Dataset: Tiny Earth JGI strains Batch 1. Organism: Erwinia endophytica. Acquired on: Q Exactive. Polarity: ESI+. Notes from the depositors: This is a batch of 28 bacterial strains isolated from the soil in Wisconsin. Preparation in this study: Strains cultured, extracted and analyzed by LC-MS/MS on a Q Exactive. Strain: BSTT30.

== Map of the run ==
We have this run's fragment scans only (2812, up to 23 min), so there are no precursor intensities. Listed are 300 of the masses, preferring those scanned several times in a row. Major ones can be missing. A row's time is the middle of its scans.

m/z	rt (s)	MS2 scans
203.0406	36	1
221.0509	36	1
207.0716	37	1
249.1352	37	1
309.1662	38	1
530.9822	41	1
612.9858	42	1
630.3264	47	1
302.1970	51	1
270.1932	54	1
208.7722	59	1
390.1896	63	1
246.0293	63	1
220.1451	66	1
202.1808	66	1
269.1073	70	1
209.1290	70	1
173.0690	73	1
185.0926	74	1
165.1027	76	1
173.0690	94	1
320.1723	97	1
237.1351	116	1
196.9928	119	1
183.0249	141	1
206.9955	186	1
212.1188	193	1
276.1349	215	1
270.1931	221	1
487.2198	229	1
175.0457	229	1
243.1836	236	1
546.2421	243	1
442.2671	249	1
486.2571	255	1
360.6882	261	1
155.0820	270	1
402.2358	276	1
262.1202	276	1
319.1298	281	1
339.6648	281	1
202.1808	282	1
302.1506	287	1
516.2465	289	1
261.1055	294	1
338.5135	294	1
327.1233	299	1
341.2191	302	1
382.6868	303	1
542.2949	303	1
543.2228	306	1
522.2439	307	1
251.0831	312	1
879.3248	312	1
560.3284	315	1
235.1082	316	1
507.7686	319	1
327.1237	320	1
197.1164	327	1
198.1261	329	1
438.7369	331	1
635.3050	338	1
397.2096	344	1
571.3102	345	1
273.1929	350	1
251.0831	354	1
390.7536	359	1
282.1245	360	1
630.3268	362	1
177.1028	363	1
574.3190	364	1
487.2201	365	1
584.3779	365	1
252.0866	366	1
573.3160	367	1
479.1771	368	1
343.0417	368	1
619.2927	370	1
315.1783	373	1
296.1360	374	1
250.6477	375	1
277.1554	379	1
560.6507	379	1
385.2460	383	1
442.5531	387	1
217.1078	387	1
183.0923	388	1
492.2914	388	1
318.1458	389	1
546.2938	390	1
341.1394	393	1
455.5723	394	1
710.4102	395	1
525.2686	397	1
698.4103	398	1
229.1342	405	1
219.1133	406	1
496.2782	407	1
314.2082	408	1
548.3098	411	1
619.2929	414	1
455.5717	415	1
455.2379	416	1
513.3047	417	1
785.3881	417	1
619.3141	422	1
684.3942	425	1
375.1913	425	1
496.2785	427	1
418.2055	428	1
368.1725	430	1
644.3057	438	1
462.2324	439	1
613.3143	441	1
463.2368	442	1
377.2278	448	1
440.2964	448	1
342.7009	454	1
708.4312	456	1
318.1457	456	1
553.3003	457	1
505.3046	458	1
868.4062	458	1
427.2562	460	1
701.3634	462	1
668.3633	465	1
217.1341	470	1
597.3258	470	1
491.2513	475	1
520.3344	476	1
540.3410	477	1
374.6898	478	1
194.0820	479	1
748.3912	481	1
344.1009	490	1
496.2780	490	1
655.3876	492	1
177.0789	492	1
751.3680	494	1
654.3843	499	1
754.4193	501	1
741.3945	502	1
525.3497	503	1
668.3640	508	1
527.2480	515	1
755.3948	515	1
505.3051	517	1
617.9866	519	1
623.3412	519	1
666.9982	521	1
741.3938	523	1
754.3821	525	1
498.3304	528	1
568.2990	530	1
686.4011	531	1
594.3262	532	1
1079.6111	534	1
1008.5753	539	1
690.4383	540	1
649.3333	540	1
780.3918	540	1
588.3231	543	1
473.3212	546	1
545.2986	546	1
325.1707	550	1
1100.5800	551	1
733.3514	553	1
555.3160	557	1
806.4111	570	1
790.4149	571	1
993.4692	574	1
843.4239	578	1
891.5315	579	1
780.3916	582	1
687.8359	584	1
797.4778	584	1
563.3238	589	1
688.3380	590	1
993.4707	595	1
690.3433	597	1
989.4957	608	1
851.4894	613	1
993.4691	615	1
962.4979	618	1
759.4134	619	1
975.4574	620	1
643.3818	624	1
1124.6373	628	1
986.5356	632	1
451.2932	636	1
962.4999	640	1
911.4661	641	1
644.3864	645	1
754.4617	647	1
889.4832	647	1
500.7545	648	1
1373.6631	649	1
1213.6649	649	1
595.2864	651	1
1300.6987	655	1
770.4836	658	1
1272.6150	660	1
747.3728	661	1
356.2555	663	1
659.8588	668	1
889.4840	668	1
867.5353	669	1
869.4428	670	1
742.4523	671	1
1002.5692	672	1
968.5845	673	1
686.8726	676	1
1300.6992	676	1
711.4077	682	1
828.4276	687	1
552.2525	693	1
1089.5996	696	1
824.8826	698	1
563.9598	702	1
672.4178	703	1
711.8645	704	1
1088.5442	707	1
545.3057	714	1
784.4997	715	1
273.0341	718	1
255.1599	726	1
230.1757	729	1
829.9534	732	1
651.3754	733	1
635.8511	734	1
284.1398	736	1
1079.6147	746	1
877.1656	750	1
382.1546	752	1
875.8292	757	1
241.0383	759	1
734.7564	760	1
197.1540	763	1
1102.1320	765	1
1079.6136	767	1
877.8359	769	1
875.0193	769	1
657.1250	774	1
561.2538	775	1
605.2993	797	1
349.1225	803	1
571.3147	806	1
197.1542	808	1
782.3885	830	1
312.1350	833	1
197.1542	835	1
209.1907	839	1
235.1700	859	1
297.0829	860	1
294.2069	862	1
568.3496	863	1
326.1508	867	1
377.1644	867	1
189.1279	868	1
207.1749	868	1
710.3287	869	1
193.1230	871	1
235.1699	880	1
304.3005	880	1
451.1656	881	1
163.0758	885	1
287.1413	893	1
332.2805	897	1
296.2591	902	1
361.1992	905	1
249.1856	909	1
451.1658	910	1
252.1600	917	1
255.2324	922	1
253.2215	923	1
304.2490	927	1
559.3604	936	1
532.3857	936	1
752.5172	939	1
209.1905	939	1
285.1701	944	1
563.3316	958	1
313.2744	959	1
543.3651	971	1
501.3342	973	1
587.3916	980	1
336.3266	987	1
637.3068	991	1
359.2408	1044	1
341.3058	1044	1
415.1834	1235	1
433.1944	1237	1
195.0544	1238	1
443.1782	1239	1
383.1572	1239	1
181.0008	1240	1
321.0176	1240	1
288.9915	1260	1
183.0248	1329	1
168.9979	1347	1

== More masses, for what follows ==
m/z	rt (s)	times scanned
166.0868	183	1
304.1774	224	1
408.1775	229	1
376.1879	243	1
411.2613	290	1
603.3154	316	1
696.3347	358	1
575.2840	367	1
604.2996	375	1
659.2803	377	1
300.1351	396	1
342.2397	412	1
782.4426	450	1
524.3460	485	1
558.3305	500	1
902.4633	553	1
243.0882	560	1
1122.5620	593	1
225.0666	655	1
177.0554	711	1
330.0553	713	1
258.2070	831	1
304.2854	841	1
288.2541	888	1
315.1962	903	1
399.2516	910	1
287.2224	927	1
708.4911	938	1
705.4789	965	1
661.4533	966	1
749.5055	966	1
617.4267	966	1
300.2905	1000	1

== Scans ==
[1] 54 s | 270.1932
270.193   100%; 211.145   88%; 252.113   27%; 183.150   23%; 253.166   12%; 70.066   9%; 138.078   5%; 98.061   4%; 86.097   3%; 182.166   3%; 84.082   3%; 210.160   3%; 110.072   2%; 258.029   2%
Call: [M+H]+ of C12H23N5O2; a weak lead is cyclo(L-Leu-Arg), CC(C)CC1NC(=O)C(CCCNC(=N)N)NC1=O or something close to it. Class: Carboxylic acids and derivatives.
Ranked candidates for C12H23N5O2 [M+H]+:
- cyclo(L-Leu-Arg), CC(C)CC1NC(=O)C(CCCNC(=N)N)NC1=O, p=25%
- CCC(C)C1NC(=O)C(CCCNC(=N)N)NC1=O (in silico), p=7%
- not listed, p=68%
Peak assignments:
- 70.066: C4H8N+
- 98.061: C5H8NO+
- 138.078: C5H8N5+
- 183.150: C10H19N2O+ loss of C2H5N3O
- 211.145: C11H19N2O2+ loss of CH5N3
- 253.166: C12H21N4O2+ loss of NH3
- 270.193: precursor

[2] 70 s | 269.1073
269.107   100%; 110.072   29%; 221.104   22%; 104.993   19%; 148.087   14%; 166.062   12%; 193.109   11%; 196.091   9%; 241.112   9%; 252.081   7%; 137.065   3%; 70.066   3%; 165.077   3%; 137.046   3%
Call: [M+H-H2O]+ of C11H18N4O3S; a weak lead is methionylhistidine, CSCCC(N)C(=O)NC(Cc1cnc[nH]1)C(=O)O or something close to it. Class: Carboxylic acids and derivatives.
Ranked candidates:
- methionylhistidine, CSCCC(N)C(=O)NC(Cc1cnc[nH]1)C(=O)O as [M+H-H2O]+, p=34%
- Histidylmethionine, CSCCC(NC(=O)C(N)Cc1c[nH]cn1)C(=O)O as [M+H-H2O]+, p=8%
- CSCCC1NC(=O)C(Cc2cnc[nH]2)NC1=O as [M+H]+ (in silico), p=5%
- not listed, p=53%
Peak assignments:
- 70.066: C4H8N+
- 110.072: C5H8N3+
- 137.046: C5H5N4O+
- 148.087: C8H10N3+
- 165.077: C7H9N4O+
- 166.062: C7H8N3O2+
- 193.109: C9H13N4O+ loss of C2H4OS
- 196.091: C9H14N3S+ loss of C2H3NO2
- 221.104: C10H13N4O2+ loss of CH4S
- 241.112: C10H17N4OS+ loss of CO
- 252.081: C11H14N3O2S+ loss of NH3
- 269.107: precursor

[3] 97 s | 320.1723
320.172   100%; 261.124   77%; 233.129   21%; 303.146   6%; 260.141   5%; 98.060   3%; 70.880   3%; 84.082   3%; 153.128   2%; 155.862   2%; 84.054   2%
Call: [M+H]+ of C15H21N5O3; a weak lead is N=C(N)NCCCC1NC(=O)C(Cc2ccc(O)cc2)NC1=O or something close to it.
Peak assignments:
- 98.060: C5H8NO+
- 233.129: C13H17N2O2+ loss of C2H5N3O
- 260.141: C14H18N3O2+ loss of CH4N2O
- 261.124: C14H17N2O3+ loss of CH5N3
- 303.146: C15H19N4O3+ loss of NH3
- 320.172: precursor

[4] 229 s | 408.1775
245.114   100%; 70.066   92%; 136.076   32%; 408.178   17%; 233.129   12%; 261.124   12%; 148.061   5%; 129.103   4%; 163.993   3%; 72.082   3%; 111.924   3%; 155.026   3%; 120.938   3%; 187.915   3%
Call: [M+H]+ of C19H25N3O7; probably Tyr-Pro-Glu, NC(Cc1ccc(O)cc1)C(=O)N1CCCC1C(=O)NC(CCC(=O)O)C(=O)O or a near isomer. Class: Polypeptides.
Peak assignments:
- 70.066: C4H8N+
- 136.076: C8H10NO+
- 148.061: C5H10NO4+
- 233.129: C13H17N2O2+
- 245.114: C10H17N2O5+
- 261.124: C14H17N2O3+
- 408.178: precursor

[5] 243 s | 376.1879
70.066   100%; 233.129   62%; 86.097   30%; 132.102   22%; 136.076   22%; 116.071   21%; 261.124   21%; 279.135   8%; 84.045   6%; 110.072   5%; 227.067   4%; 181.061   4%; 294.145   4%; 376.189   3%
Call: [M+H]+ of C19H25N3O5; a weak lead is Pro-Tyr-Pro, O=C(NC(Cc1ccc(O)cc1)C(=O)N1CCCC1C(=O)O)C1CCCN1 or something close to it.
Ranked candidates for C19H25N3O5 [M+H]+:
- Pro-Tyr-Pro, O=C(NC(Cc1ccc(O)cc1)C(=O)N1CCCC1C(=O)O)C1CCCN1, p=48%
- not listed, p=52%
Peak assignments:
- 70.066: C4H8N+
- 84.045: C4H6NO+
- 86.097: C5H12N+
- 110.072: C5H8N3+
- 116.071: C5H10NO2+
- 132.102: C6H14NO2+
- 136.076: C8H10NO+
- 233.129: C13H17N2O2+
- 261.124: C14H17N2O3+
- 279.135: C14H19N2O4+ loss of C5H7NO
- 376.189: precursor

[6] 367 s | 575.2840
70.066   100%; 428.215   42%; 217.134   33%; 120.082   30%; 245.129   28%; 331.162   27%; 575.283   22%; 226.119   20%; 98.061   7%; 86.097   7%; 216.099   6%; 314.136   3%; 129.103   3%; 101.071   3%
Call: [M+H]+ of C27H38N6O8; probably NC(=O)CCC(NC(=O)C1CCCN1C(=O)C1CCCN1C(=O)C(N)Cc1ccccc1)C(=O)NC(CO)C(=O)O or a near isomer. Class: Polypeptides.
Peak assignments:
- 70.066: C4H8N+
- 86.097: C5H12N+
- 98.061: C5H8NO+
- 120.082: C8H10N+
- 216.099: C8H14N3O4+
- 217.134: C13H17N2O+
- 226.119: C10H16N3O3+
- 245.129: C14H17N2O2+
- 331.162: C13H23N4O6+
- 428.215: C18H30N5O7+
- 575.283: precursor

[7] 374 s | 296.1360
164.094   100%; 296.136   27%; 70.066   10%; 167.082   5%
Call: Tentatively N6,N6-Dimethyladenosine, CN(C)c1ncnc2c1ncn2C1OC(CO)C(O)C1O (C12H17N5O4, [M+H]+). Class: Purine nucleosides.
Ranked candidates for C12H17N5O4 [M+H]+:
- N6,N6-Dimethyladenosine, CN(C)c1ncnc2c1ncn2C1OC(CO)C(O)C1O, p=57%
- not listed, p=43%
Peak assignments:
- 70.066: C4H8N+
- 164.094: C7H10N5+
- 167.082: C8H11N2O2+
- 296.136: precursor

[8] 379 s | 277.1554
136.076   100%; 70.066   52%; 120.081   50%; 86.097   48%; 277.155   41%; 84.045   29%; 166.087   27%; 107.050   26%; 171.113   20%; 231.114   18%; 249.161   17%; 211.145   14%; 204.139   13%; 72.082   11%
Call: [M+H]+ of C15H20N2O3; a weak lead is Cyclo(Tyr-Leu), CC(C)CC1NC(=O)C(Cc2ccc(O)cc2)NC1=O or something close to it. Class: Carboxylic acids and derivatives.
Ranked candidates for C15H20N2O3 [M+H]+:
- Cyclo(Tyr-Leu), CC(C)CC1NC(=O)C(Cc2ccc(O)cc2)NC1=O, p=20%
- CCC(C)C1NC(=O)C(Cc2ccc(O)cc2)NC1=O, p=13%
- not listed, p=67%
Peak assignments:
- 70.066: C4H8N+
- 72.082: C4H10N+
- 84.045: C4H6NO+
- 86.097: C5H12N+
- 107.050: C7H7O+
- 120.081: C8H10N+
- 136.076: C8H10NO+
- 166.087: C9H12NO2+
- 171.113: C8H15N2O2+
- 204.139: C13H18NO+ loss of C2H3NO2
- 211.145: C11H19N2O2+ loss of C4H2O
- 231.114: C13H15N2O2+ loss of C2H6O
- 249.161: C14H21N2O2+ loss of CO
- 277.155: precursor

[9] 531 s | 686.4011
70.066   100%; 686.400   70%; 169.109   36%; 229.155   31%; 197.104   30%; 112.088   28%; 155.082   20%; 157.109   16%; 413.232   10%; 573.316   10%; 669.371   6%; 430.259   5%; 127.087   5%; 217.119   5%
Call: [M+H]+ of C33H51N9O7; a weak lead is CCC(C)C(NC(=O)C1CCCN1C(=O)C(Cc1ccccc1)NC(=O)C1CCCN1C(=O)CNC(=O)C(N)CCCNC(=N)N)C(=O)O or something close to it. Class: Polypeptides.
Peak assignments:
- 70.066: C4H8N+
- 112.088: C5H10N3+
- 127.087: C6H11N2O+
- 155.082: C7H11N2O2+
- 157.109: C6H13N4O+
- 169.109: C7H13N4O+
- 197.104: C8H13N4O2+
- 229.155: C11H21N2O3+
- 430.259: C21H32N7O3+
- 573.316: C27H41N8O6+
- 686.400: precursor

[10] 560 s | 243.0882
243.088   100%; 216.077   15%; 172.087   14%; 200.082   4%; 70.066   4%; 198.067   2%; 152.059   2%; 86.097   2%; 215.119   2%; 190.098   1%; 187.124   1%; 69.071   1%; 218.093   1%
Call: Putatively lumichrome (C12H10N4O2, [M+H]+): c1c(C)c(C)cc2nc3[nH]c(=O)[nH]c(=O)c3nc12. Belongs to Organoheterocyclic compounds > Pteridines and derivatives.
Peak assignments:
- 172.087: C10H10N3+ loss of C2HNO2
- 198.067: C11H8N3O+ loss of CH3NO
- 200.082: C11H10N3O+ loss of HNCO
- 216.077: C11H10N3O2+ loss of HCN
- 243.088: precursor

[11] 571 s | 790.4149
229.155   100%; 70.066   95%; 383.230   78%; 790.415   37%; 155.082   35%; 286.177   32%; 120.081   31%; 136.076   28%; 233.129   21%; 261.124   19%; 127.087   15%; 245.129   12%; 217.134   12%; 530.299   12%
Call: [M+H]+ of C41H55N7O9; probably CCC(C)C(NC(=O)C1CCCN1C(=O)CNC(=O)C1CCCN1C(=O)C(Cc1ccccc1)NC(=O)C1CCCN1C(=O)C(N)Cc1ccc(O)cc1)C(=O)O or a near isomer.
Peak assignments:
- 70.066: C4H8N+
- 120.081: C8H10N+
- 127.087: C6H11N2O+
- 136.076: C8H10NO+
- 155.082: C7H11N2O2+
- 217.134: C13H17N2O+
- 229.155: C11H21N2O3+
- 233.129: C13H17N2O2+
- 245.129: C14H17N2O2+
- 261.124: C14H17N2O3+
- 286.177: C13H24N3O4+
- 530.299: C27H40N5O6+
- 790.415: precursor

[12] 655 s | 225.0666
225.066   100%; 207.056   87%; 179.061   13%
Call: [M+H]+ of C13H8N2O2; probably phenazine-1-carboxylic acid, O=C(O)c1cccc2nc3ccccc3nc12 or a near isomer. Class: Diazanaphthalenes.
Ranked candidates for C13H8N2O2 [M+H]+:
- phenazine-1-carboxylic acid, O=C(O)c1cccc2nc3ccccc3nc12, p=48%
- not listed, p=52%
Peak assignments:
- 179.061: C12H7N2+ loss of CH2O2
- 207.056: C13H7N2O+ loss of H2O
- 225.066: precursor

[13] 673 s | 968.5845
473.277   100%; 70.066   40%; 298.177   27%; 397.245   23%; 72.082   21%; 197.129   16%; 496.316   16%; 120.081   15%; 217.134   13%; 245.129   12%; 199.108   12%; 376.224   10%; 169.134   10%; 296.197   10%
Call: [M+H]+ of C49H77N9O11; a weak lead is CC(C)CC(NC(=O)C(Cc1ccccc1)NC(=O)C1CCCN1C(=O)C1CCCN1C(=O)C(NC(=O)C(NC(=O)C(NC(=O)C1CCCN1C(=O)C(N)C(C)O)C(C)C)C(C)C)C(C)C)C(=O)O or something close to it. Class: Polypeptides.
Ranked candidates for C49H77N9O11 [M+H]+:
- CC(C)CC(NC(=O)C(Cc1ccccc1)NC(=O)C1CCCN1C(=O)C1CCCN1C(=O)C(NC(=O)C(NC(=O)C(NC(=O)C1CCCN1C(=O)C(N)C(C)O)C(C)C)C(C)C)C(C)C)C(=O)O, p=29%
- not listed, p=71%
Peak assignments:
- 70.066: C4H8N+
- 72.082: C4H10N+
- 120.081: C8H10N+
- 169.134: C9H17N2O+
- 197.129: C10H17N2O2+
- 199.108: C9H15N2O3+
- 217.134: C13H17N2O+
- 245.129: C14H17N2O2+
- 296.197: C15H26N3O3+
- 298.177: C14H24N3O4+
- 376.224: C20H30N3O4+

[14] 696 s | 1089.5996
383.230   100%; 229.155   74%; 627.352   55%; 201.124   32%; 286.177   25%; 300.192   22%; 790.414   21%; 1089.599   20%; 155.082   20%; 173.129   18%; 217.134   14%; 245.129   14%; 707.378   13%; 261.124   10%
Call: [M+H]+ of C55H80N10O13; a weak lead is CCC(C)C(NC(=O)C1CCCN1C(=O)CNC(=O)C1CCCN1C(=O)C(Cc1ccccc1)NC(=O)C1CCCN1C(=O)C(Cc1ccc(O)cc1)NC(=O)C(NC(=O)C(CC(C)C)NC(=O)C(N)CO)C(C)C)C(=O)O or something close to it.
Peak assignments:
- 155.082: C7H11N2O2+
- 173.129: C8H17N2O2+
- 201.124: C9H17N2O3+
- 217.134: C13H17N2O+
- 229.155: C11H21N2O3+
- 245.129: C14H17N2O2+
- 261.124: C14H17N2O3+
- 286.177: C13H24N3O4+
- 300.192: C14H26N3O4+
- 1089.599: precursor

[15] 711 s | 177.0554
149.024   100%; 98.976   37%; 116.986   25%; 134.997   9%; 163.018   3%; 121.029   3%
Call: Tentatively Monoethyl phthalate, CCOC(=O)c1ccccc1C(=O)O (C10H10O4, [M+H-H2O]+). Class: Benzene and substituted derivatives.
Ranked candidates for C10H10O4 [M+H-H2O]+:
- Monoethyl phthalate, CCOC(=O)c1ccccc1C(=O)O, p=60%
- not listed, p=40%
Peak assignments:
- 149.024: C8H5O3+ loss of C2H4

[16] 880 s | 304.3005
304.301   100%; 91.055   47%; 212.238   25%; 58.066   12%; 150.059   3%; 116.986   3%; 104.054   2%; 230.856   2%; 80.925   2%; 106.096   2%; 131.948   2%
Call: [M]+ of C21H38N; probably Benzododecinium, CCCCCCCCCCCC[N+](C)(C)Cc1ccccc1 or a near isomer. Class: Benzene and substituted derivatives.
Peak assignments:
- 58.066: C3H8N+
- 91.055: C7H7+
- 212.238: C14H30N+ loss of C7H8
- 304.301: precursor

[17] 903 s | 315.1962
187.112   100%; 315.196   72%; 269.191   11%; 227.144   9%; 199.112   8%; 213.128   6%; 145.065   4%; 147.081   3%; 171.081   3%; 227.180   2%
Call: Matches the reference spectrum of 1,4a-dimethyl-9-oxo-7-propan-2-yl-3,4,10,10a-tetrahydro-2H-phenanthrene-1-carboxylic acid. Formula C20H26O3, ion [M+H]+, structure CC(C)c1ccc2c(c1)C(=O)CC1C(C)(C(=O)O)CCCC21C. (Lipids and lipid-like molecules > Prenol lipids).
Peak assignments:
- 145.065: C10H9O+
- 147.081: C10H11O+
- 171.081: C12H11O+
- 187.112: C13H15O+
- 199.112: C14H15O+
- 213.128: C15H17O+
- 227.144: C16H19O+ loss of C4H8O2
- 227.180: C17H23+ loss of C3H4O3
- 269.191: C19H25O+ loss of CH2O2
- 315.196: precursor

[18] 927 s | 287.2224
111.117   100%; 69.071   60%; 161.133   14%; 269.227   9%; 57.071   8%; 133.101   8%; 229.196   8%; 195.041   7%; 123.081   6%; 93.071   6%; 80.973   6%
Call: Likely 2,2,4-Trimethyl-1,3-pentadienol diisobutyrate, CC(C)C(=O)OCC(C)(C)C(OC(=O)C(C)C)C(C)C (C16H30O4, [M+H]+). Class: Carboxylic acids and derivatives.
Ranked candidates for C16H30O4 [M+H]+:
- 2,2,4-Trimethyl-1,3-pentadienol diisobutyrate, CC(C)C(=O)OCC(C)(C)C(OC(=O)C(C)C)C(C)C, p=88%
- not listed, p=12%
Peak assignments:
- 57.071: C4H9+
- 69.071: C5H9+
- 93.071: C7H9+
- 111.117: C8H15+
- 123.081: C8H11O+
- 133.101: C10H13+

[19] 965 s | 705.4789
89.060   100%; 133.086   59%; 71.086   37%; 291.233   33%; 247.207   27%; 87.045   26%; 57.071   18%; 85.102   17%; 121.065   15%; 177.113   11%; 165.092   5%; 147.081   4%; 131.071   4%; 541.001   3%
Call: [M+H]+ of C37H68O12; a weak lead is CCCCCCCCCc1ccc(OCCOCCOCCOCCOCCOCCOCCOCCOCCOCCOCCO)cc1 or something close to it. Class: Phenol ethers.
Ranked candidates for C37H68O12 [M+H]+:
- CCCCCCCCCc1ccc(OCCOCCOCCOCCOCCOCCOCCOCCOCCOCCOCCO)cc1, p=30%
- not listed, p=70%
Peak assignments:
- 57.071: C4H9+
- 71.086: C5H11+
- 85.102: C6H13+
- 87.045: C4H7O2+
- 89.060: C4H9O2+
- 121.065: C8H9O+
- 133.086: C6H13O3+
- 147.081: C10H11O+
- 165.092: C10H13O2+
- 177.113: C8H17O4+
- 247.207: C17H27O+
- 291.233: C19H31O2+

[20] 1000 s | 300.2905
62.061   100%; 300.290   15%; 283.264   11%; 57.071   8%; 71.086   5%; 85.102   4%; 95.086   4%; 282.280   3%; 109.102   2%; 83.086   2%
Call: [M+H]+, C18H37NO2, CCCCCCCCCCCCCCCC(=O)NCCO, Palmitoylethanolamide [level 2] Chain, branch and double-bond positions are not determined. Class: Organic acids and derivatives > Carboximidic acids and derivatives.
Peak assignments:
- 57.071: C4H9+
- 62.061: C2H8NO+
- 71.086: C5H11+
- 83.086: C6H11+
- 85.102: C6H13+
- 95.086: C7H11+
- 109.102: C8H13+
- 282.280: C18H36NO+ loss of H2O
- 283.264: C18H35O2+ loss of NH3
- 300.290: precursor

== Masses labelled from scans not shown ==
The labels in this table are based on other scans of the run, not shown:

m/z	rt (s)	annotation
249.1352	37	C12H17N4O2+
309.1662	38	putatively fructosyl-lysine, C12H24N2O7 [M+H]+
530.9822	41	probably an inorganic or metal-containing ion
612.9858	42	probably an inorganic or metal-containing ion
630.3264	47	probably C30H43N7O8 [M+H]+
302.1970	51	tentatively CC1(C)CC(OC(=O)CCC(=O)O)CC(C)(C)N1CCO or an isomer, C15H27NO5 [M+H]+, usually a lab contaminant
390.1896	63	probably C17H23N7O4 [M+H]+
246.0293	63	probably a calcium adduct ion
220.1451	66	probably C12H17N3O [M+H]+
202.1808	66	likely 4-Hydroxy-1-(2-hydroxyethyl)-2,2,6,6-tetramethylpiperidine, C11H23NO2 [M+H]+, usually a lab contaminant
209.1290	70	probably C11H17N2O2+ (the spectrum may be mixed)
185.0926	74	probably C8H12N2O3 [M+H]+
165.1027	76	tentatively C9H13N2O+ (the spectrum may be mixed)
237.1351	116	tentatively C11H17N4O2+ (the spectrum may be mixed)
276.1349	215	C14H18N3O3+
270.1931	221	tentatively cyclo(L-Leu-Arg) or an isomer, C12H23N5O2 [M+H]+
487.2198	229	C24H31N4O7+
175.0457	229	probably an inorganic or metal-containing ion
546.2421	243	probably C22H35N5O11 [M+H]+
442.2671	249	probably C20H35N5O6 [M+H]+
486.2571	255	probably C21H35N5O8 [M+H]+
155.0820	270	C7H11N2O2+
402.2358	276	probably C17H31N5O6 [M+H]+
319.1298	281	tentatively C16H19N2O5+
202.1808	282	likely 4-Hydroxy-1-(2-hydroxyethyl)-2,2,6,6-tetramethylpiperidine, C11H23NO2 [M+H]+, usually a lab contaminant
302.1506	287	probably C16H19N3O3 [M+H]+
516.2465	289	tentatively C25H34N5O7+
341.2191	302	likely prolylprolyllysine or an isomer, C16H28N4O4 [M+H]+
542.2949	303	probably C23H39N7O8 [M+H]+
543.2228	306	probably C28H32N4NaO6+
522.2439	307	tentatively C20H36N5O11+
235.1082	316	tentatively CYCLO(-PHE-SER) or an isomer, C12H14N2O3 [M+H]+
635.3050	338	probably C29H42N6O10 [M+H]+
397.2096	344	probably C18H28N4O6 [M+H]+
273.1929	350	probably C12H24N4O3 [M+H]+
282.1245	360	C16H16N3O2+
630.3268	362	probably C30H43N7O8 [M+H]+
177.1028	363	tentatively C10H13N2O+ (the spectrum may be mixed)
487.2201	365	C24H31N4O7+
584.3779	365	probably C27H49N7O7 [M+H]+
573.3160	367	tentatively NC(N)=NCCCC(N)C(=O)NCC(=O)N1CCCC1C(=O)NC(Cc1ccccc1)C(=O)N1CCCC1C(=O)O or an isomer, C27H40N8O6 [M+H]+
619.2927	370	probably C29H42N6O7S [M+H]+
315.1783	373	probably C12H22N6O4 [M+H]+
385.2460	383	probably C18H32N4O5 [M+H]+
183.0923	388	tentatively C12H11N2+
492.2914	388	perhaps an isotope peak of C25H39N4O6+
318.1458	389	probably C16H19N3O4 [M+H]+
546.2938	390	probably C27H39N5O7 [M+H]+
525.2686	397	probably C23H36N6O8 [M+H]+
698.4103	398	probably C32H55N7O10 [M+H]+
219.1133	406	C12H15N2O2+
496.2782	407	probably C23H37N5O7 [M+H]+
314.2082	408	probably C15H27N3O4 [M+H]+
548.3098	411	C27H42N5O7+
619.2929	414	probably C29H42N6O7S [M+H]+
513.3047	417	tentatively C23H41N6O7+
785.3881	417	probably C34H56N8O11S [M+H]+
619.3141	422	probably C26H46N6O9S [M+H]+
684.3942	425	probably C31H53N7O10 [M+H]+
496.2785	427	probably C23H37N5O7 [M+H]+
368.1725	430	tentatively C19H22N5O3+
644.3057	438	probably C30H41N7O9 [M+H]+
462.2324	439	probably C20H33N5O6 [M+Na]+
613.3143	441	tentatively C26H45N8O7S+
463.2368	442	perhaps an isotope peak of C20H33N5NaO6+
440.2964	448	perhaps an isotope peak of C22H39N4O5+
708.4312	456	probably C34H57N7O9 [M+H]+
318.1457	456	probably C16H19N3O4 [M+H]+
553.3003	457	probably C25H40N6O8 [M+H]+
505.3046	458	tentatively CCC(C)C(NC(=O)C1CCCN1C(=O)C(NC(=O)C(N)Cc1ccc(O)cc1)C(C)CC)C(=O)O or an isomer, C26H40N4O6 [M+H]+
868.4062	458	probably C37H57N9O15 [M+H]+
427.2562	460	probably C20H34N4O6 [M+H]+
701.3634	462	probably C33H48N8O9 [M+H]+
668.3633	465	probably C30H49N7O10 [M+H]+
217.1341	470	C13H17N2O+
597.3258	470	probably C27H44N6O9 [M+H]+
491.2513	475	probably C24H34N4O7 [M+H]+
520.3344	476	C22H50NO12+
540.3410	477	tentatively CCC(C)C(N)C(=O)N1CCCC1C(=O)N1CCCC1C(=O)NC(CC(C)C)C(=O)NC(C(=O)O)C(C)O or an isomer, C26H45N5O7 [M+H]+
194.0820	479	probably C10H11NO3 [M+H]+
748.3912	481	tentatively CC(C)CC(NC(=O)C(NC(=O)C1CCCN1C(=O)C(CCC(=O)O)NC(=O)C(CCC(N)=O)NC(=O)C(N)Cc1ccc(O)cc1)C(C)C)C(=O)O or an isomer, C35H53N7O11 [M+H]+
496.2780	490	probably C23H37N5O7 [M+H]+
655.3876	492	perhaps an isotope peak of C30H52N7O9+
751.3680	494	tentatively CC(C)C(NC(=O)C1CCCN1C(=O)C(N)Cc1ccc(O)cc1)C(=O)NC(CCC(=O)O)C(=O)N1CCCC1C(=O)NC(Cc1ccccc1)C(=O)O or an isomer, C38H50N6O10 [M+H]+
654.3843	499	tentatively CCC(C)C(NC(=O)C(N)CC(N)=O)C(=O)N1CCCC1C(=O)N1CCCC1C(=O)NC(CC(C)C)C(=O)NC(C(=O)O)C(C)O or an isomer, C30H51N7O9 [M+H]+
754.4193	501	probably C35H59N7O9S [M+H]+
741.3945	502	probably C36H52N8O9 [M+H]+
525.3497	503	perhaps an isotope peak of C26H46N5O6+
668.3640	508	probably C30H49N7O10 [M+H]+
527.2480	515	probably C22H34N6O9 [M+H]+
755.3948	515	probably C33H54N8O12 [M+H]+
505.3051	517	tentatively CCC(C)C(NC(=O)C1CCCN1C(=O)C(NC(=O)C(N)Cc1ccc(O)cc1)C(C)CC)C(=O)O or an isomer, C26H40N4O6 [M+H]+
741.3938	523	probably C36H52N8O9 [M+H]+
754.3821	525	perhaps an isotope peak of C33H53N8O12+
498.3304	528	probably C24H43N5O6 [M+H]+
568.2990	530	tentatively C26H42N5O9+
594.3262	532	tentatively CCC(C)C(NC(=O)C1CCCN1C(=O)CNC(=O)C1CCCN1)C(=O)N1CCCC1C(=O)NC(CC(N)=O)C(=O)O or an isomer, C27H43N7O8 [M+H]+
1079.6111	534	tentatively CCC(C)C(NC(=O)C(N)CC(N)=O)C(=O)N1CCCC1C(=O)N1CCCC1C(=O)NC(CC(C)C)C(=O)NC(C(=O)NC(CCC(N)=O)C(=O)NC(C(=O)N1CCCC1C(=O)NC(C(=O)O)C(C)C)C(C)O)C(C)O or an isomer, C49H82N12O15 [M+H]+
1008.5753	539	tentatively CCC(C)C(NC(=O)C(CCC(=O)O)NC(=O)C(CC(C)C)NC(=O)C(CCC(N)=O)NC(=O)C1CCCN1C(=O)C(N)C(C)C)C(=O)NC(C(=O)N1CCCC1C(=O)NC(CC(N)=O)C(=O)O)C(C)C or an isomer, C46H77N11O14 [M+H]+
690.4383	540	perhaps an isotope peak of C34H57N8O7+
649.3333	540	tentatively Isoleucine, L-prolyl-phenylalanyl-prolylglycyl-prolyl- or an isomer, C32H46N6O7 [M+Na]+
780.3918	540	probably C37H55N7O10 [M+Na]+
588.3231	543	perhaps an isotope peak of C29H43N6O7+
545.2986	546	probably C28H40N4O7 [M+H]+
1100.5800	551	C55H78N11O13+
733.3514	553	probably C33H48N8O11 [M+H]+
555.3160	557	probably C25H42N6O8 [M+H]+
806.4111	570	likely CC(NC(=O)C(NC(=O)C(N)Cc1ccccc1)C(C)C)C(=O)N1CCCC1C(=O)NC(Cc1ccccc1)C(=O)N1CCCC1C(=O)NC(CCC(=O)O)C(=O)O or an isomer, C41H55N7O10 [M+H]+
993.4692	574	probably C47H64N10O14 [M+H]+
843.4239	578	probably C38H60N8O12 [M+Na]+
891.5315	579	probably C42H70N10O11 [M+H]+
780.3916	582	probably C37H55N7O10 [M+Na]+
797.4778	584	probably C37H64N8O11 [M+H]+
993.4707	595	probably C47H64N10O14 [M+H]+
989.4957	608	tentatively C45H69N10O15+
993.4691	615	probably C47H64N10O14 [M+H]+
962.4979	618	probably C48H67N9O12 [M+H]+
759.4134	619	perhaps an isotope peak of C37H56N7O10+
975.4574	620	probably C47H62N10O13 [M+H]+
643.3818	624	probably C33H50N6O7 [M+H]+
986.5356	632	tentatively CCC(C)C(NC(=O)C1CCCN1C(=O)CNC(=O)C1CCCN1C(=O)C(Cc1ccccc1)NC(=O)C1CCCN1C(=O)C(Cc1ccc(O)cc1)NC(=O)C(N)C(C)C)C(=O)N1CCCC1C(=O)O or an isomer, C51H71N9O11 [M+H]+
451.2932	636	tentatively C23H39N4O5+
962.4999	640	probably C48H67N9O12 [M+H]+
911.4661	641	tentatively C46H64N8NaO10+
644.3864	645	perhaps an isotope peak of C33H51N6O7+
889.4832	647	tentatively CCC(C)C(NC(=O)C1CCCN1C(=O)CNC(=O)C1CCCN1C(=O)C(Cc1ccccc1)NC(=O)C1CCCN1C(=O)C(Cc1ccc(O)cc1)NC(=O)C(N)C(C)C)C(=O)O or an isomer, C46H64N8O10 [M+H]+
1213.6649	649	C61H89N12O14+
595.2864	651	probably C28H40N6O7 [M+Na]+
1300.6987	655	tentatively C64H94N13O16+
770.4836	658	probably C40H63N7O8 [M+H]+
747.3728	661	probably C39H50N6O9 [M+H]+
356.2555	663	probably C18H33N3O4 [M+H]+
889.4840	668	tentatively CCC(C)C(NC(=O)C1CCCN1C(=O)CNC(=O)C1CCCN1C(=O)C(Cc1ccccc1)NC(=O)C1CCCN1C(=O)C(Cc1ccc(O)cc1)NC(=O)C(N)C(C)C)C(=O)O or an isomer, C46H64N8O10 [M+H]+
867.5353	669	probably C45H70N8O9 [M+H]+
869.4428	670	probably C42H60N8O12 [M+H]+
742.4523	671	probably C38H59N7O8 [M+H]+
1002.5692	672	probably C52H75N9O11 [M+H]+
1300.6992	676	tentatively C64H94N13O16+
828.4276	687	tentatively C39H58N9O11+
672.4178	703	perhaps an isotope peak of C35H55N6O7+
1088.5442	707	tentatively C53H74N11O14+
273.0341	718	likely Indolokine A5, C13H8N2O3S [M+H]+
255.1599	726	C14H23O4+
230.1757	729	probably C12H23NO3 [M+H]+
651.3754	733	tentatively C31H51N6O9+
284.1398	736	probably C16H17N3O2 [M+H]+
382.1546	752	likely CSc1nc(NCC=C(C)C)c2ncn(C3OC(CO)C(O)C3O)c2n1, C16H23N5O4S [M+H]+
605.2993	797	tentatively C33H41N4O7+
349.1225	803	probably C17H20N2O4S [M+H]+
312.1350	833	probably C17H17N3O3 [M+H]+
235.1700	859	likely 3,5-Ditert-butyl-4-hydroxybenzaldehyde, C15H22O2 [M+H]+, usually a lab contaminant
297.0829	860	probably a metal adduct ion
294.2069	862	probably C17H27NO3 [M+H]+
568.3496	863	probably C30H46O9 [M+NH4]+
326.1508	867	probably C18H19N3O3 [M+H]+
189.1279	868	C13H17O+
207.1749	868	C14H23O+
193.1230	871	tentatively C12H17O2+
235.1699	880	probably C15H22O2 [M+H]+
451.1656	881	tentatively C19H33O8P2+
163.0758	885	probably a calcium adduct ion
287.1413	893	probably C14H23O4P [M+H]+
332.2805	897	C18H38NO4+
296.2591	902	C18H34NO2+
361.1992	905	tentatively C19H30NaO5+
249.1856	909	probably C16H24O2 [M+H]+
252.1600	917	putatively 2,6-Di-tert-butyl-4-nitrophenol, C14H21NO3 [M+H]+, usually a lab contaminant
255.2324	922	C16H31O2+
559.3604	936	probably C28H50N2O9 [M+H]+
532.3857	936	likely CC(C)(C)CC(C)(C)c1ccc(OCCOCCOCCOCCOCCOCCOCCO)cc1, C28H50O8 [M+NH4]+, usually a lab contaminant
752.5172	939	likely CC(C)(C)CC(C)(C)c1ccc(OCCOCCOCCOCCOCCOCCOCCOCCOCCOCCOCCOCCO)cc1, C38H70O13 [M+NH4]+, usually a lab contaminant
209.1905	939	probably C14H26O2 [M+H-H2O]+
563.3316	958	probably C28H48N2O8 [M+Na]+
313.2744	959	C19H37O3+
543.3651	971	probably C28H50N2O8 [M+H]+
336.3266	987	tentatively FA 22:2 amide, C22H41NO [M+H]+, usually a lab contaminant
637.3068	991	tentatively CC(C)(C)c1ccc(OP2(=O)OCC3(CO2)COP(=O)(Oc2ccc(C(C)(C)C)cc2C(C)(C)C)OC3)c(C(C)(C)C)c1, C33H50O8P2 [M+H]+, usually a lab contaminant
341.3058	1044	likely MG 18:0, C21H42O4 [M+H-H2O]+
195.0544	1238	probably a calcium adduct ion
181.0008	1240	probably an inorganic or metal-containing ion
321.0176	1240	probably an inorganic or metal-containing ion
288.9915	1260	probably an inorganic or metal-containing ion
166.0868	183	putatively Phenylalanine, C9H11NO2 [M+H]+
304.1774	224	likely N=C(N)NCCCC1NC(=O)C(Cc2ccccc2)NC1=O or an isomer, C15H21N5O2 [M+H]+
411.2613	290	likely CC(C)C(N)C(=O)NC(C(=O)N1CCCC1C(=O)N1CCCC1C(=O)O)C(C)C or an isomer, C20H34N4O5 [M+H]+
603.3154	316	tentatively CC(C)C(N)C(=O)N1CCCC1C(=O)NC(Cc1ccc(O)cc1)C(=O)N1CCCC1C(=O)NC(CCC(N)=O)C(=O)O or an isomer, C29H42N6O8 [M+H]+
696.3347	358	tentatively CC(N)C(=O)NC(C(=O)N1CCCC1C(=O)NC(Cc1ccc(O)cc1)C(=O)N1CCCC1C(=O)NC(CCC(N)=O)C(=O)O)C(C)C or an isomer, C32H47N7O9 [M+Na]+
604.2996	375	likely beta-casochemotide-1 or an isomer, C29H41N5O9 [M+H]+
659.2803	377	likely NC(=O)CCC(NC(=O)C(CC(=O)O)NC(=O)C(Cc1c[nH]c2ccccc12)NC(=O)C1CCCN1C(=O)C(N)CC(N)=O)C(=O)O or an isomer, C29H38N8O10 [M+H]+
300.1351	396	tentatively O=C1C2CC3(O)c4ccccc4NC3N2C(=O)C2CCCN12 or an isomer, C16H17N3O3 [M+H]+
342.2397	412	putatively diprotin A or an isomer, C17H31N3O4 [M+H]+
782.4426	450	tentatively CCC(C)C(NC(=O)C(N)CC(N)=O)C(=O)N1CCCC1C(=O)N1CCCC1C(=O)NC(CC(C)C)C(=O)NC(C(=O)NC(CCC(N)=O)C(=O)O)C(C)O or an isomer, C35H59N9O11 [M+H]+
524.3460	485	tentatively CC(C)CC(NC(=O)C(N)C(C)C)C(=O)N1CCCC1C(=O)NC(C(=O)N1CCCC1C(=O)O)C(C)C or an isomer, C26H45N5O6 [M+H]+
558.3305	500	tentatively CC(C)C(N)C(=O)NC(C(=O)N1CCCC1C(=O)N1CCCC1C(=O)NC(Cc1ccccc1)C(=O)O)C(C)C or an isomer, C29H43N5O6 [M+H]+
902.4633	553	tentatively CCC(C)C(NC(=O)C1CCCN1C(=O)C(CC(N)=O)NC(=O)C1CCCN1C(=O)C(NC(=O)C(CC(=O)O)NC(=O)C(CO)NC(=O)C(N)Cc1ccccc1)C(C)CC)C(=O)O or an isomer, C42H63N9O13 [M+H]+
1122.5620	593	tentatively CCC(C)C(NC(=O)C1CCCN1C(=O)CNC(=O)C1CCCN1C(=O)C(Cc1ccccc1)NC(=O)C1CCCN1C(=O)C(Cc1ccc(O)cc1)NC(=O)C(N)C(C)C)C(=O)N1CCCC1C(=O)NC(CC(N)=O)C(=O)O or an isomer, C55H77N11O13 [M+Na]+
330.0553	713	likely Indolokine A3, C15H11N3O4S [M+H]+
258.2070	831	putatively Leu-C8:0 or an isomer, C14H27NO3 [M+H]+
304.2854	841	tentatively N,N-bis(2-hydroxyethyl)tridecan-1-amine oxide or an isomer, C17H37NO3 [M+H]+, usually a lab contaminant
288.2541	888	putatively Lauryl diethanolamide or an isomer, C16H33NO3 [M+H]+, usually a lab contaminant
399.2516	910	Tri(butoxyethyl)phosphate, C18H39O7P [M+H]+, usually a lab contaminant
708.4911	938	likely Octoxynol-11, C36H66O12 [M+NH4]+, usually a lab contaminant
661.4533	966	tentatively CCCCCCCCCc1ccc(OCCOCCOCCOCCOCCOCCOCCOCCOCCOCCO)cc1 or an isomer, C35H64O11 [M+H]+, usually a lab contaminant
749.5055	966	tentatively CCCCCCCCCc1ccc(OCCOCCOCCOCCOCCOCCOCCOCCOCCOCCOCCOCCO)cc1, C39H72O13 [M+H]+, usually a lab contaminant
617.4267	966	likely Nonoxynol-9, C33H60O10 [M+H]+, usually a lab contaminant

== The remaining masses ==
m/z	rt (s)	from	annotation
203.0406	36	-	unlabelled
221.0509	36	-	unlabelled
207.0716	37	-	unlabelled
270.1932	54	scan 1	tentatively cyclo(L-Leu-Arg) or an isomer, C12H23N5O2 [M+H]+
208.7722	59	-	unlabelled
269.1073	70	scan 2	tentatively methionylhistidine or an isomer, C11H18N4O3S [M+H-H2O]+
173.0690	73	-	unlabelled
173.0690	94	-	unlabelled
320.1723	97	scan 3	tentatively N=C(N)NCCCC1NC(=O)C(Cc2ccc(O)cc2)NC1=O or an isomer, C15H21N5O3 [M+H]+
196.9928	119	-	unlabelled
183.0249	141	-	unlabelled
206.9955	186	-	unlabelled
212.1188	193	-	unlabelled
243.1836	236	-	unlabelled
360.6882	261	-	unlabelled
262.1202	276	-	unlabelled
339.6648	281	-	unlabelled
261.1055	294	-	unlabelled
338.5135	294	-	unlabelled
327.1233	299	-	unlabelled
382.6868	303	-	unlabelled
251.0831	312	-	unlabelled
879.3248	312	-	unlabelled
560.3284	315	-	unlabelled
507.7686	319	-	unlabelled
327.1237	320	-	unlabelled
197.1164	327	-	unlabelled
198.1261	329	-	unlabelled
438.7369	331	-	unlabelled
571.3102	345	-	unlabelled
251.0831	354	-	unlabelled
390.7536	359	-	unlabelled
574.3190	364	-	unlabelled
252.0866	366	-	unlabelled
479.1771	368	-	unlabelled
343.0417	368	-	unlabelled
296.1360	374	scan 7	tentatively N6,N6-Dimethyladenosine, C12H17N5O4 [M+H]+
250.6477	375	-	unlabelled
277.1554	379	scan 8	tentatively Cyclo(Tyr-Leu) or an isomer, C15H20N2O3 [M+H]+
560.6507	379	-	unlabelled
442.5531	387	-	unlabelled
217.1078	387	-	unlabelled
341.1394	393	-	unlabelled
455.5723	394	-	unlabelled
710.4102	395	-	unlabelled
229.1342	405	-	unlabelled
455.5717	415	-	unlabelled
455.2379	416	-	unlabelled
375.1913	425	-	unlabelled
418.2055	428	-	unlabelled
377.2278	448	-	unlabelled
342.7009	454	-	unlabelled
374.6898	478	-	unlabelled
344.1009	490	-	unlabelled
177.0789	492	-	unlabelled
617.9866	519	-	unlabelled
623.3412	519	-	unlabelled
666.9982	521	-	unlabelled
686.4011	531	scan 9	tentatively CCC(C)C(NC(=O)C1CCCN1C(=O)C(Cc1ccccc1)NC(=O)C1CCCN1C(=O)CNC(=O)C(N)CCCNC(=N)N)C(=O)O or an isomer, C33H51N9O7 [M+H]+
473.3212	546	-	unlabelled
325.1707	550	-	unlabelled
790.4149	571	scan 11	likely CCC(C)C(NC(=O)C1CCCN1C(=O)CNC(=O)C1CCCN1C(=O)C(Cc1ccccc1)NC(=O)C1CCCN1C(=O)C(N)Cc1ccc(O)cc1)C(=O)O or an isomer, C41H55N7O9 [M+H]+
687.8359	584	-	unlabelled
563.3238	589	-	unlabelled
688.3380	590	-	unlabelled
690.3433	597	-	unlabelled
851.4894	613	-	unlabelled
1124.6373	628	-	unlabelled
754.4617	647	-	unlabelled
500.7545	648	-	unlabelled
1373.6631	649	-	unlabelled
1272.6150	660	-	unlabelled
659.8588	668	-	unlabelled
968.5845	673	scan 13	tentatively CC(C)CC(NC(=O)C(Cc1ccccc1)NC(=O)C1CCCN1C(=O)C1CCCN1C(=O)C(NC(=O)C(NC(=O)C(NC(=O)C1CCCN1C(=O)C(N)C(C)O)C(C)C)C(C)C)C(C)C)C(=O)O or an isomer, C49H77N9O11 [M+H]+
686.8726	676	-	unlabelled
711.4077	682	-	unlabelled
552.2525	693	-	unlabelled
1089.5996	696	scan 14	tentatively CCC(C)C(NC(=O)C1CCCN1C(=O)CNC(=O)C1CCCN1C(=O)C(Cc1ccccc1)NC(=O)C1CCCN1C(=O)C(Cc1ccc(O)cc1)NC(=O)C(NC(=O)C(CC(C)C)NC(=O)C(N)CO)C(C)C)C(=O)O or an isomer, C55H80N10O13 [M+H]+
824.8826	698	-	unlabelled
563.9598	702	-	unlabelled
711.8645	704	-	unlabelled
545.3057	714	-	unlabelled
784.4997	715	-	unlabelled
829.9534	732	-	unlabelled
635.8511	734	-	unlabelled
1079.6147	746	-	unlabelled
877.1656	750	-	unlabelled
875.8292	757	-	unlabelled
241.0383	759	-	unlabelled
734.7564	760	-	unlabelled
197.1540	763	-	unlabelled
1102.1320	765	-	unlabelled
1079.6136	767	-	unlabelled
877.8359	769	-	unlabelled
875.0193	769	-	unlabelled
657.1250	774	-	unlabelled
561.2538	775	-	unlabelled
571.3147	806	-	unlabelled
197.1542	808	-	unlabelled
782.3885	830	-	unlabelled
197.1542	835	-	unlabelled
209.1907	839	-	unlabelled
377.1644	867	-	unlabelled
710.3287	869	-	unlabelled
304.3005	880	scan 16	likely Benzododecinium or an isomer, C21H38N [M]+, usually a lab contaminant
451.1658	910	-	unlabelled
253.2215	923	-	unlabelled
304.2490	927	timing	probably [M+NH4]+ of the molecule that gives 287.2224 (C16H30O4), usually a lab contaminant
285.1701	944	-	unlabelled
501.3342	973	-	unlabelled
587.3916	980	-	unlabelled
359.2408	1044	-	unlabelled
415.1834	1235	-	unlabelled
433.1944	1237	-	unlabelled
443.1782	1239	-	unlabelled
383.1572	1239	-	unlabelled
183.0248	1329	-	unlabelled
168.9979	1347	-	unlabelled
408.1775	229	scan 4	likely Tyr-Pro-Glu or an isomer, C19H25N3O7 [M+H]+
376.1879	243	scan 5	tentatively Pro-Tyr-Pro or an isomer, C19H25N3O5 [M+H]+
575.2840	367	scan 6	likely NC(=O)CCC(NC(=O)C1CCCN1C(=O)C1CCCN1C(=O)C(N)Cc1ccccc1)C(=O)NC(CO)C(=O)O or an isomer, C27H38N6O8 [M+H]+
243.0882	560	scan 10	putatively lumichrome, C12H10N4O2 [M+H]+
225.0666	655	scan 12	likely phenazine-1-carboxylic acid or an isomer, C13H8N2O2 [M+H]+
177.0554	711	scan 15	tentatively Monoethyl phthalate, C10H10O4 [M+H-H2O]+, usually a lab contaminant
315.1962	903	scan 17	putatively 1,4a-dimethyl-9-oxo-7-propan-2-yl-3,4,10,10a-tetrahydro-2H-phenanthrene-1-carboxylic acid, C20H26O3 [M+H]+
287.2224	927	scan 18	likely 2,2,4-Trimethyl-1,3-pentadienol diisobutyrate, C16H30O4 [M+H]+, usually a lab contaminant
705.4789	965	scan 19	tentatively CCCCCCCCCc1ccc(OCCOCCOCCOCCOCCOCCOCCOCCOCCOCCOCCO)cc1 or an isomer, C37H68O12 [M+H]+, usually a lab contaminant
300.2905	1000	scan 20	putatively Palmitoylethanolamide or an isomer, C18H37NO2 [M+H]+

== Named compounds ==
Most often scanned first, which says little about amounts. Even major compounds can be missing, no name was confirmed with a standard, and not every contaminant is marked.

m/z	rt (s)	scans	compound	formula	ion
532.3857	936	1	likely CC(C)(C)CC(C)(C)c1ccc(OCCOCCOCCOCCOCCOCCOCCO)cc1, usually a lab contaminant	C28H50O8	[M+NH4]+
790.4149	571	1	likely CCC(C)C(NC(=O)C1CCCN1C(=O)CNC(=O)C1CCCN1C(=O)C(Cc1ccccc1)NC(=O)C1CCCN1C(=O)C(N)Cc1ccc(O)cc1)C(=O)O or an isomer	C41H55N7O9	[M+H]+
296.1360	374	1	tentatively N6,N6-Dimethyladenosine	C12H17N5O4	[M+H]+
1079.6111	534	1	tentatively CCC(C)C(NC(=O)C(N)CC(N)=O)C(=O)N1CCCC1C(=O)N1CCCC1C(=O)NC(CC(C)C)C(=O)NC(C(=O)NC(CCC(N)=O)C(=O)NC(C(=O)N1CCCC1C(=O)NC(C(=O)O)C(C)C)C(C)O)C(C)O or an isomer	C49H82N12O15	[M+H]+
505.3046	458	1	tentatively CCC(C)C(NC(=O)C1CCCN1C(=O)C(NC(=O)C(N)Cc1ccc(O)cc1)C(C)CC)C(=O)O or an isomer	C26H40N4O6	[M+H]+
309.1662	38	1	putatively fructosyl-lysine	C12H24N2O7	[M+H]+
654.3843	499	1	tentatively CCC(C)C(NC(=O)C(N)CC(N)=O)C(=O)N1CCCC1C(=O)N1CCCC1C(=O)NC(CC(C)C)C(=O)NC(C(=O)O)C(C)O or an isomer	C30H51N7O9	[M+H]+
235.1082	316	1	tentatively CYCLO(-PHE-SER) or an isomer	C12H14N2O3	[M+H]+
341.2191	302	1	likely prolylprolyllysine or an isomer	C16H28N4O4	[M+H]+
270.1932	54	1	tentatively cyclo(L-Leu-Arg) or an isomer	C12H23N5O2	[M+H]+
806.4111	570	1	likely CC(NC(=O)C(NC(=O)C(N)Cc1ccccc1)C(C)C)C(=O)N1CCCC1C(=O)NC(Cc1ccccc1)C(=O)N1CCCC1C(=O)NC(CCC(=O)O)C(=O)O or an isomer	C41H55N7O10	[M+H]+
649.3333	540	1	tentatively Isoleucine, L-prolyl-phenylalanyl-prolylglycyl-prolyl- or an isomer	C32H46N6O7	[M+Na]+
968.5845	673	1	tentatively CC(C)CC(NC(=O)C(Cc1ccccc1)NC(=O)C1CCCN1C(=O)C1CCCN1C(=O)C(NC(=O)C(NC(=O)C(NC(=O)C1CCCN1C(=O)C(N)C(C)O)C(C)C)C(C)C)C(C)C)C(=O)O or an isomer	C49H77N9O11	[M+H]+
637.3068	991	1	tentatively CC(C)(C)c1ccc(OP2(=O)OCC3(CO2)COP(=O)(Oc2ccc(C(C)(C)C)cc2C(C)(C)C)OC3)c(C(C)(C)C)c1, usually a lab contaminant	C33H50O8P2	[M+H]+
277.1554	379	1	tentatively Cyclo(Tyr-Leu) or an isomer	C15H20N2O3	[M+H]+
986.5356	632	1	tentatively CCC(C)C(NC(=O)C1CCCN1C(=O)CNC(=O)C1CCCN1C(=O)C(Cc1ccccc1)NC(=O)C1CCCN1C(=O)C(Cc1ccc(O)cc1)NC(=O)C(N)C(C)C)C(=O)N1CCCC1C(=O)O or an isomer	C51H71N9O11	[M+H]+
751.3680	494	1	tentatively CC(C)C(NC(=O)C1CCCN1C(=O)C(N)Cc1ccc(O)cc1)C(=O)NC(CCC(=O)O)C(=O)N1CCCC1C(=O)NC(Cc1ccccc1)C(=O)O or an isomer	C38H50N6O10	[M+H]+
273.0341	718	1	likely Indolokine A5	C13H8N2O3S	[M+H]+
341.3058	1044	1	likely MG 18:0	C21H42O4	[M+H-H2O]+
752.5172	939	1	likely CC(C)(C)CC(C)(C)c1ccc(OCCOCCOCCOCCOCCOCCOCCOCCOCCOCCOCCOCCO)cc1, usually a lab contaminant	C38H70O13	[M+NH4]+
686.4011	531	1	tentatively CCC(C)C(NC(=O)C1CCCN1C(=O)C(Cc1ccccc1)NC(=O)C1CCCN1C(=O)CNC(=O)C(N)CCCNC(=N)N)C(=O)O or an isomer	C33H51N9O7	[M+H]+
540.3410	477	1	tentatively CCC(C)C(N)C(=O)N1CCCC1C(=O)N1CCCC1C(=O)NC(CC(C)C)C(=O)NC(C(=O)O)C(C)O or an isomer	C26H45N5O7	[M+H]+
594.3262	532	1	tentatively CCC(C)C(NC(=O)C1CCCN1C(=O)CNC(=O)C1CCCN1)C(=O)N1CCCC1C(=O)NC(CC(N)=O)C(=O)O or an isomer	C27H43N7O8	[M+H]+
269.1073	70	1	tentatively methionylhistidine or an isomer	C11H18N4O3S	[M+H-H2O]+
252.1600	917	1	putatively 2,6-Di-tert-butyl-4-nitrophenol, usually a lab contaminant	C14H21NO3	[M+H]+
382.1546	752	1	likely CSc1nc(NCC=C(C)C)c2ncn(C3OC(CO)C(O)C3O)c2n1	C16H23N5O4S	[M+H]+
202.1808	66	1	likely 4-Hydroxy-1-(2-hydroxyethyl)-2,2,6,6-tetramethylpiperidine, usually a lab contaminant	C11H23NO2	[M+H]+
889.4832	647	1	tentatively CCC(C)C(NC(=O)C1CCCN1C(=O)CNC(=O)C1CCCN1C(=O)C(Cc1ccccc1)NC(=O)C1CCCN1C(=O)C(Cc1ccc(O)cc1)NC(=O)C(N)C(C)C)C(=O)O or an isomer	C46H64N8O10	[M+H]+
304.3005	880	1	likely Benzododecinium or an isomer, usually a lab contaminant	C21H38N	[M]+
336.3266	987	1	tentatively FA 22:2 amide, usually a lab contaminant	C22H41NO	[M+H]+
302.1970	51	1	tentatively CC1(C)CC(OC(=O)CCC(=O)O)CC(C)(C)N1CCO or an isomer, usually a lab contaminant	C15H27NO5	[M+H]+
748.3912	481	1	tentatively CC(C)CC(NC(=O)C(NC(=O)C1CCCN1C(=O)C(CCC(=O)O)NC(=O)C(CCC(N)=O)NC(=O)C(N)Cc1ccc(O)cc1)C(C)C)C(=O)O or an isomer	C35H53N7O11	[M+H]+
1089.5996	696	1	tentatively CCC(C)C(NC(=O)C1CCCN1C(=O)CNC(=O)C1CCCN1C(=O)C(Cc1ccccc1)NC(=O)C1CCCN1C(=O)C(Cc1ccc(O)cc1)NC(=O)C(NC(=O)C(CC(C)C)NC(=O)C(N)CO)C(C)C)C(=O)O or an isomer	C55H80N10O13	[M+H]+
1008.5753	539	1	tentatively CCC(C)C(NC(=O)C(CCC(=O)O)NC(=O)C(CC(C)C)NC(=O)C(CCC(N)=O)NC(=O)C1CCCN1C(=O)C(N)C(C)C)C(=O)NC(C(=O)N1CCCC1C(=O)NC(CC(N)=O)C(=O)O)C(C)C or an isomer	C46H77N11O14	[M+H]+
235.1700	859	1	likely 3,5-Ditert-butyl-4-hydroxybenzaldehyde, usually a lab contaminant	C15H22O2	[M+H]+
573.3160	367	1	tentatively NC(N)=NCCCC(N)C(=O)NCC(=O)N1CCCC1C(=O)NC(Cc1ccccc1)C(=O)N1CCCC1C(=O)O or an isomer	C27H40N8O6	[M+H]+
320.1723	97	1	tentatively N=C(N)NCCCC1NC(=O)C(Cc2ccc(O)cc2)NC1=O or an isomer	C15H21N5O3	[M+H]+
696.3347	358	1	tentatively CC(N)C(=O)NC(C(=O)N1CCCC1C(=O)NC(Cc1ccc(O)cc1)C(=O)N1CCCC1C(=O)NC(CCC(N)=O)C(=O)O)C(C)C or an isomer	C32H47N7O9	[M+Na]+
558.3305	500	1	tentatively CC(C)C(N)C(=O)NC(C(=O)N1CCCC1C(=O)N1CCCC1C(=O)NC(Cc1ccccc1)C(=O)O)C(C)C or an isomer	C29H43N5O6	[M+H]+
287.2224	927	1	likely 2,2,4-Trimethyl-1,3-pentadienol diisobutyrate, usually a lab contaminant	C16H30O4	[M+H]+
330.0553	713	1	likely Indolokine A3	C15H11N3O4S	[M+H]+
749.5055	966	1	tentatively CCCCCCCCCc1ccc(OCCOCCOCCOCCOCCOCCOCCOCCOCCOCCOCCOCCO)cc1, usually a lab contaminant	C39H72O13	[M+H]+
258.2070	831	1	putatively Leu-C8:0 or an isomer	C14H27NO3	[M+H]+
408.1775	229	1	likely Tyr-Pro-Glu or an isomer	C19H25N3O7	[M+H]+
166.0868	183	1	putatively Phenylalanine	C9H11NO2	[M+H]+
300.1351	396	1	tentatively O=C1C2CC3(O)c4ccccc4NC3N2C(=O)C2CCCN12 or an isomer	C16H17N3O3	[M+H]+
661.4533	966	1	tentatively CCCCCCCCCc1ccc(OCCOCCOCCOCCOCCOCCOCCOCCOCCOCCO)cc1 or an isomer, usually a lab contaminant	C35H64O11	[M+H]+
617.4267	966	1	likely Nonoxynol-9, usually a lab contaminant	C33H60O10	[M+H]+
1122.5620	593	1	tentatively CCC(C)C(NC(=O)C1CCCN1C(=O)CNC(=O)C1CCCN1C(=O)C(Cc1ccccc1)NC(=O)C1CCCN1C(=O)C(Cc1ccc(O)cc1)NC(=O)C(N)C(C)C)C(=O)N1CCCC1C(=O)NC(CC(N)=O)C(=O)O or an isomer	C55H77N11O13	[M+Na]+
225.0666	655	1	likely phenazine-1-carboxylic acid or an isomer	C13H8N2O2	[M+H]+
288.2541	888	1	putatively Lauryl diethanolamide or an isomer, usually a lab contaminant	C16H33NO3	[M+H]+
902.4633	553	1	tentatively CCC(C)C(NC(=O)C1CCCN1C(=O)C(CC(N)=O)NC(=O)C1CCCN1C(=O)C(NC(=O)C(CC(=O)O)NC(=O)C(CO)NC(=O)C(N)Cc1ccccc1)C(C)CC)C(=O)O or an isomer	C42H63N9O13	[M+H]+
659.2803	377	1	likely NC(=O)CCC(NC(=O)C(CC(=O)O)NC(=O)C(Cc1c[nH]c2ccccc12)NC(=O)C1CCCN1C(=O)C(N)CC(N)=O)C(=O)O or an isomer	C29H38N8O10	[M+H]+
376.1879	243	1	tentatively Pro-Tyr-Pro or an isomer	C19H25N3O5	[M+H]+
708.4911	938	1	likely Octoxynol-11, usually a lab contaminant	C36H66O12	[M+NH4]+
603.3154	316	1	tentatively CC(C)C(N)C(=O)N1CCCC1C(=O)NC(Cc1ccc(O)cc1)C(=O)N1CCCC1C(=O)NC(CCC(N)=O)C(=O)O or an isomer	C29H42N6O8	[M+H]+
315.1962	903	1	putatively 1,4a-dimethyl-9-oxo-7-propan-2-yl-3,4,10,10a-tetrahydro-2H-phenanthrene-1-carboxylic acid	C20H26O3	[M+H]+
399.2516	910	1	Tri(butoxyethyl)phosphate, usually a lab contaminant	C18H39O7P	[M+H]+
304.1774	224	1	likely N=C(N)NCCCC1NC(=O)C(Cc2ccccc2)NC1=O or an isomer	C15H21N5O2	[M+H]+
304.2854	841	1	tentatively N,N-bis(2-hydroxyethyl)tridecan-1-amine oxide or an isomer, usually a lab contaminant	C17H37NO3	[M+H]+
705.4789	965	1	tentatively CCCCCCCCCc1ccc(OCCOCCOCCOCCOCCOCCOCCOCCOCCOCCOCCO)cc1 or an isomer, usually a lab contaminant	C37H68O12	[M+H]+
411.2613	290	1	likely CC(C)C(N)C(=O)NC(C(=O)N1CCCC1C(=O)N1CCCC1C(=O)O)C(C)C or an isomer	C20H34N4O5	[M+H]+
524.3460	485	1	tentatively CC(C)CC(NC(=O)C(N)C(C)C)C(=O)N1CCCC1C(=O)NC(C(=O)N1CCCC1C(=O)O)C(C)C or an isomer	C26H45N5O6	[M+H]+
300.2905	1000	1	putatively Palmitoylethanolamide or an isomer	C18H37NO2	[M+H]+
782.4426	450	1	tentatively CCC(C)C(NC(=O)C(N)CC(N)=O)C(=O)N1CCCC1C(=O)N1CCCC1C(=O)NC(CC(C)C)C(=O)NC(C(=O)NC(CCC(N)=O)C(=O)O)C(C)O or an isomer	C35H59N9O11	[M+H]+
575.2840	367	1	likely NC(=O)CCC(NC(=O)C1CCCN1C(=O)C1CCCN1C(=O)C(N)Cc1ccccc1)C(=O)NC(CO)C(=O)O or an isomer	C27H38N6O8	[M+H]+
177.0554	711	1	tentatively Monoethyl phthalate, usually a lab contaminant	C10H10O4	[M+H-H2O]+
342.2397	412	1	putatively diprotin A or an isomer	C17H31N3O4	[M+H]+
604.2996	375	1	likely beta-casochemotide-1 or an isomer	C29H41N5O9	[M+H]+
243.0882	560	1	putatively lumichrome	C12H10N4O2	[M+H]+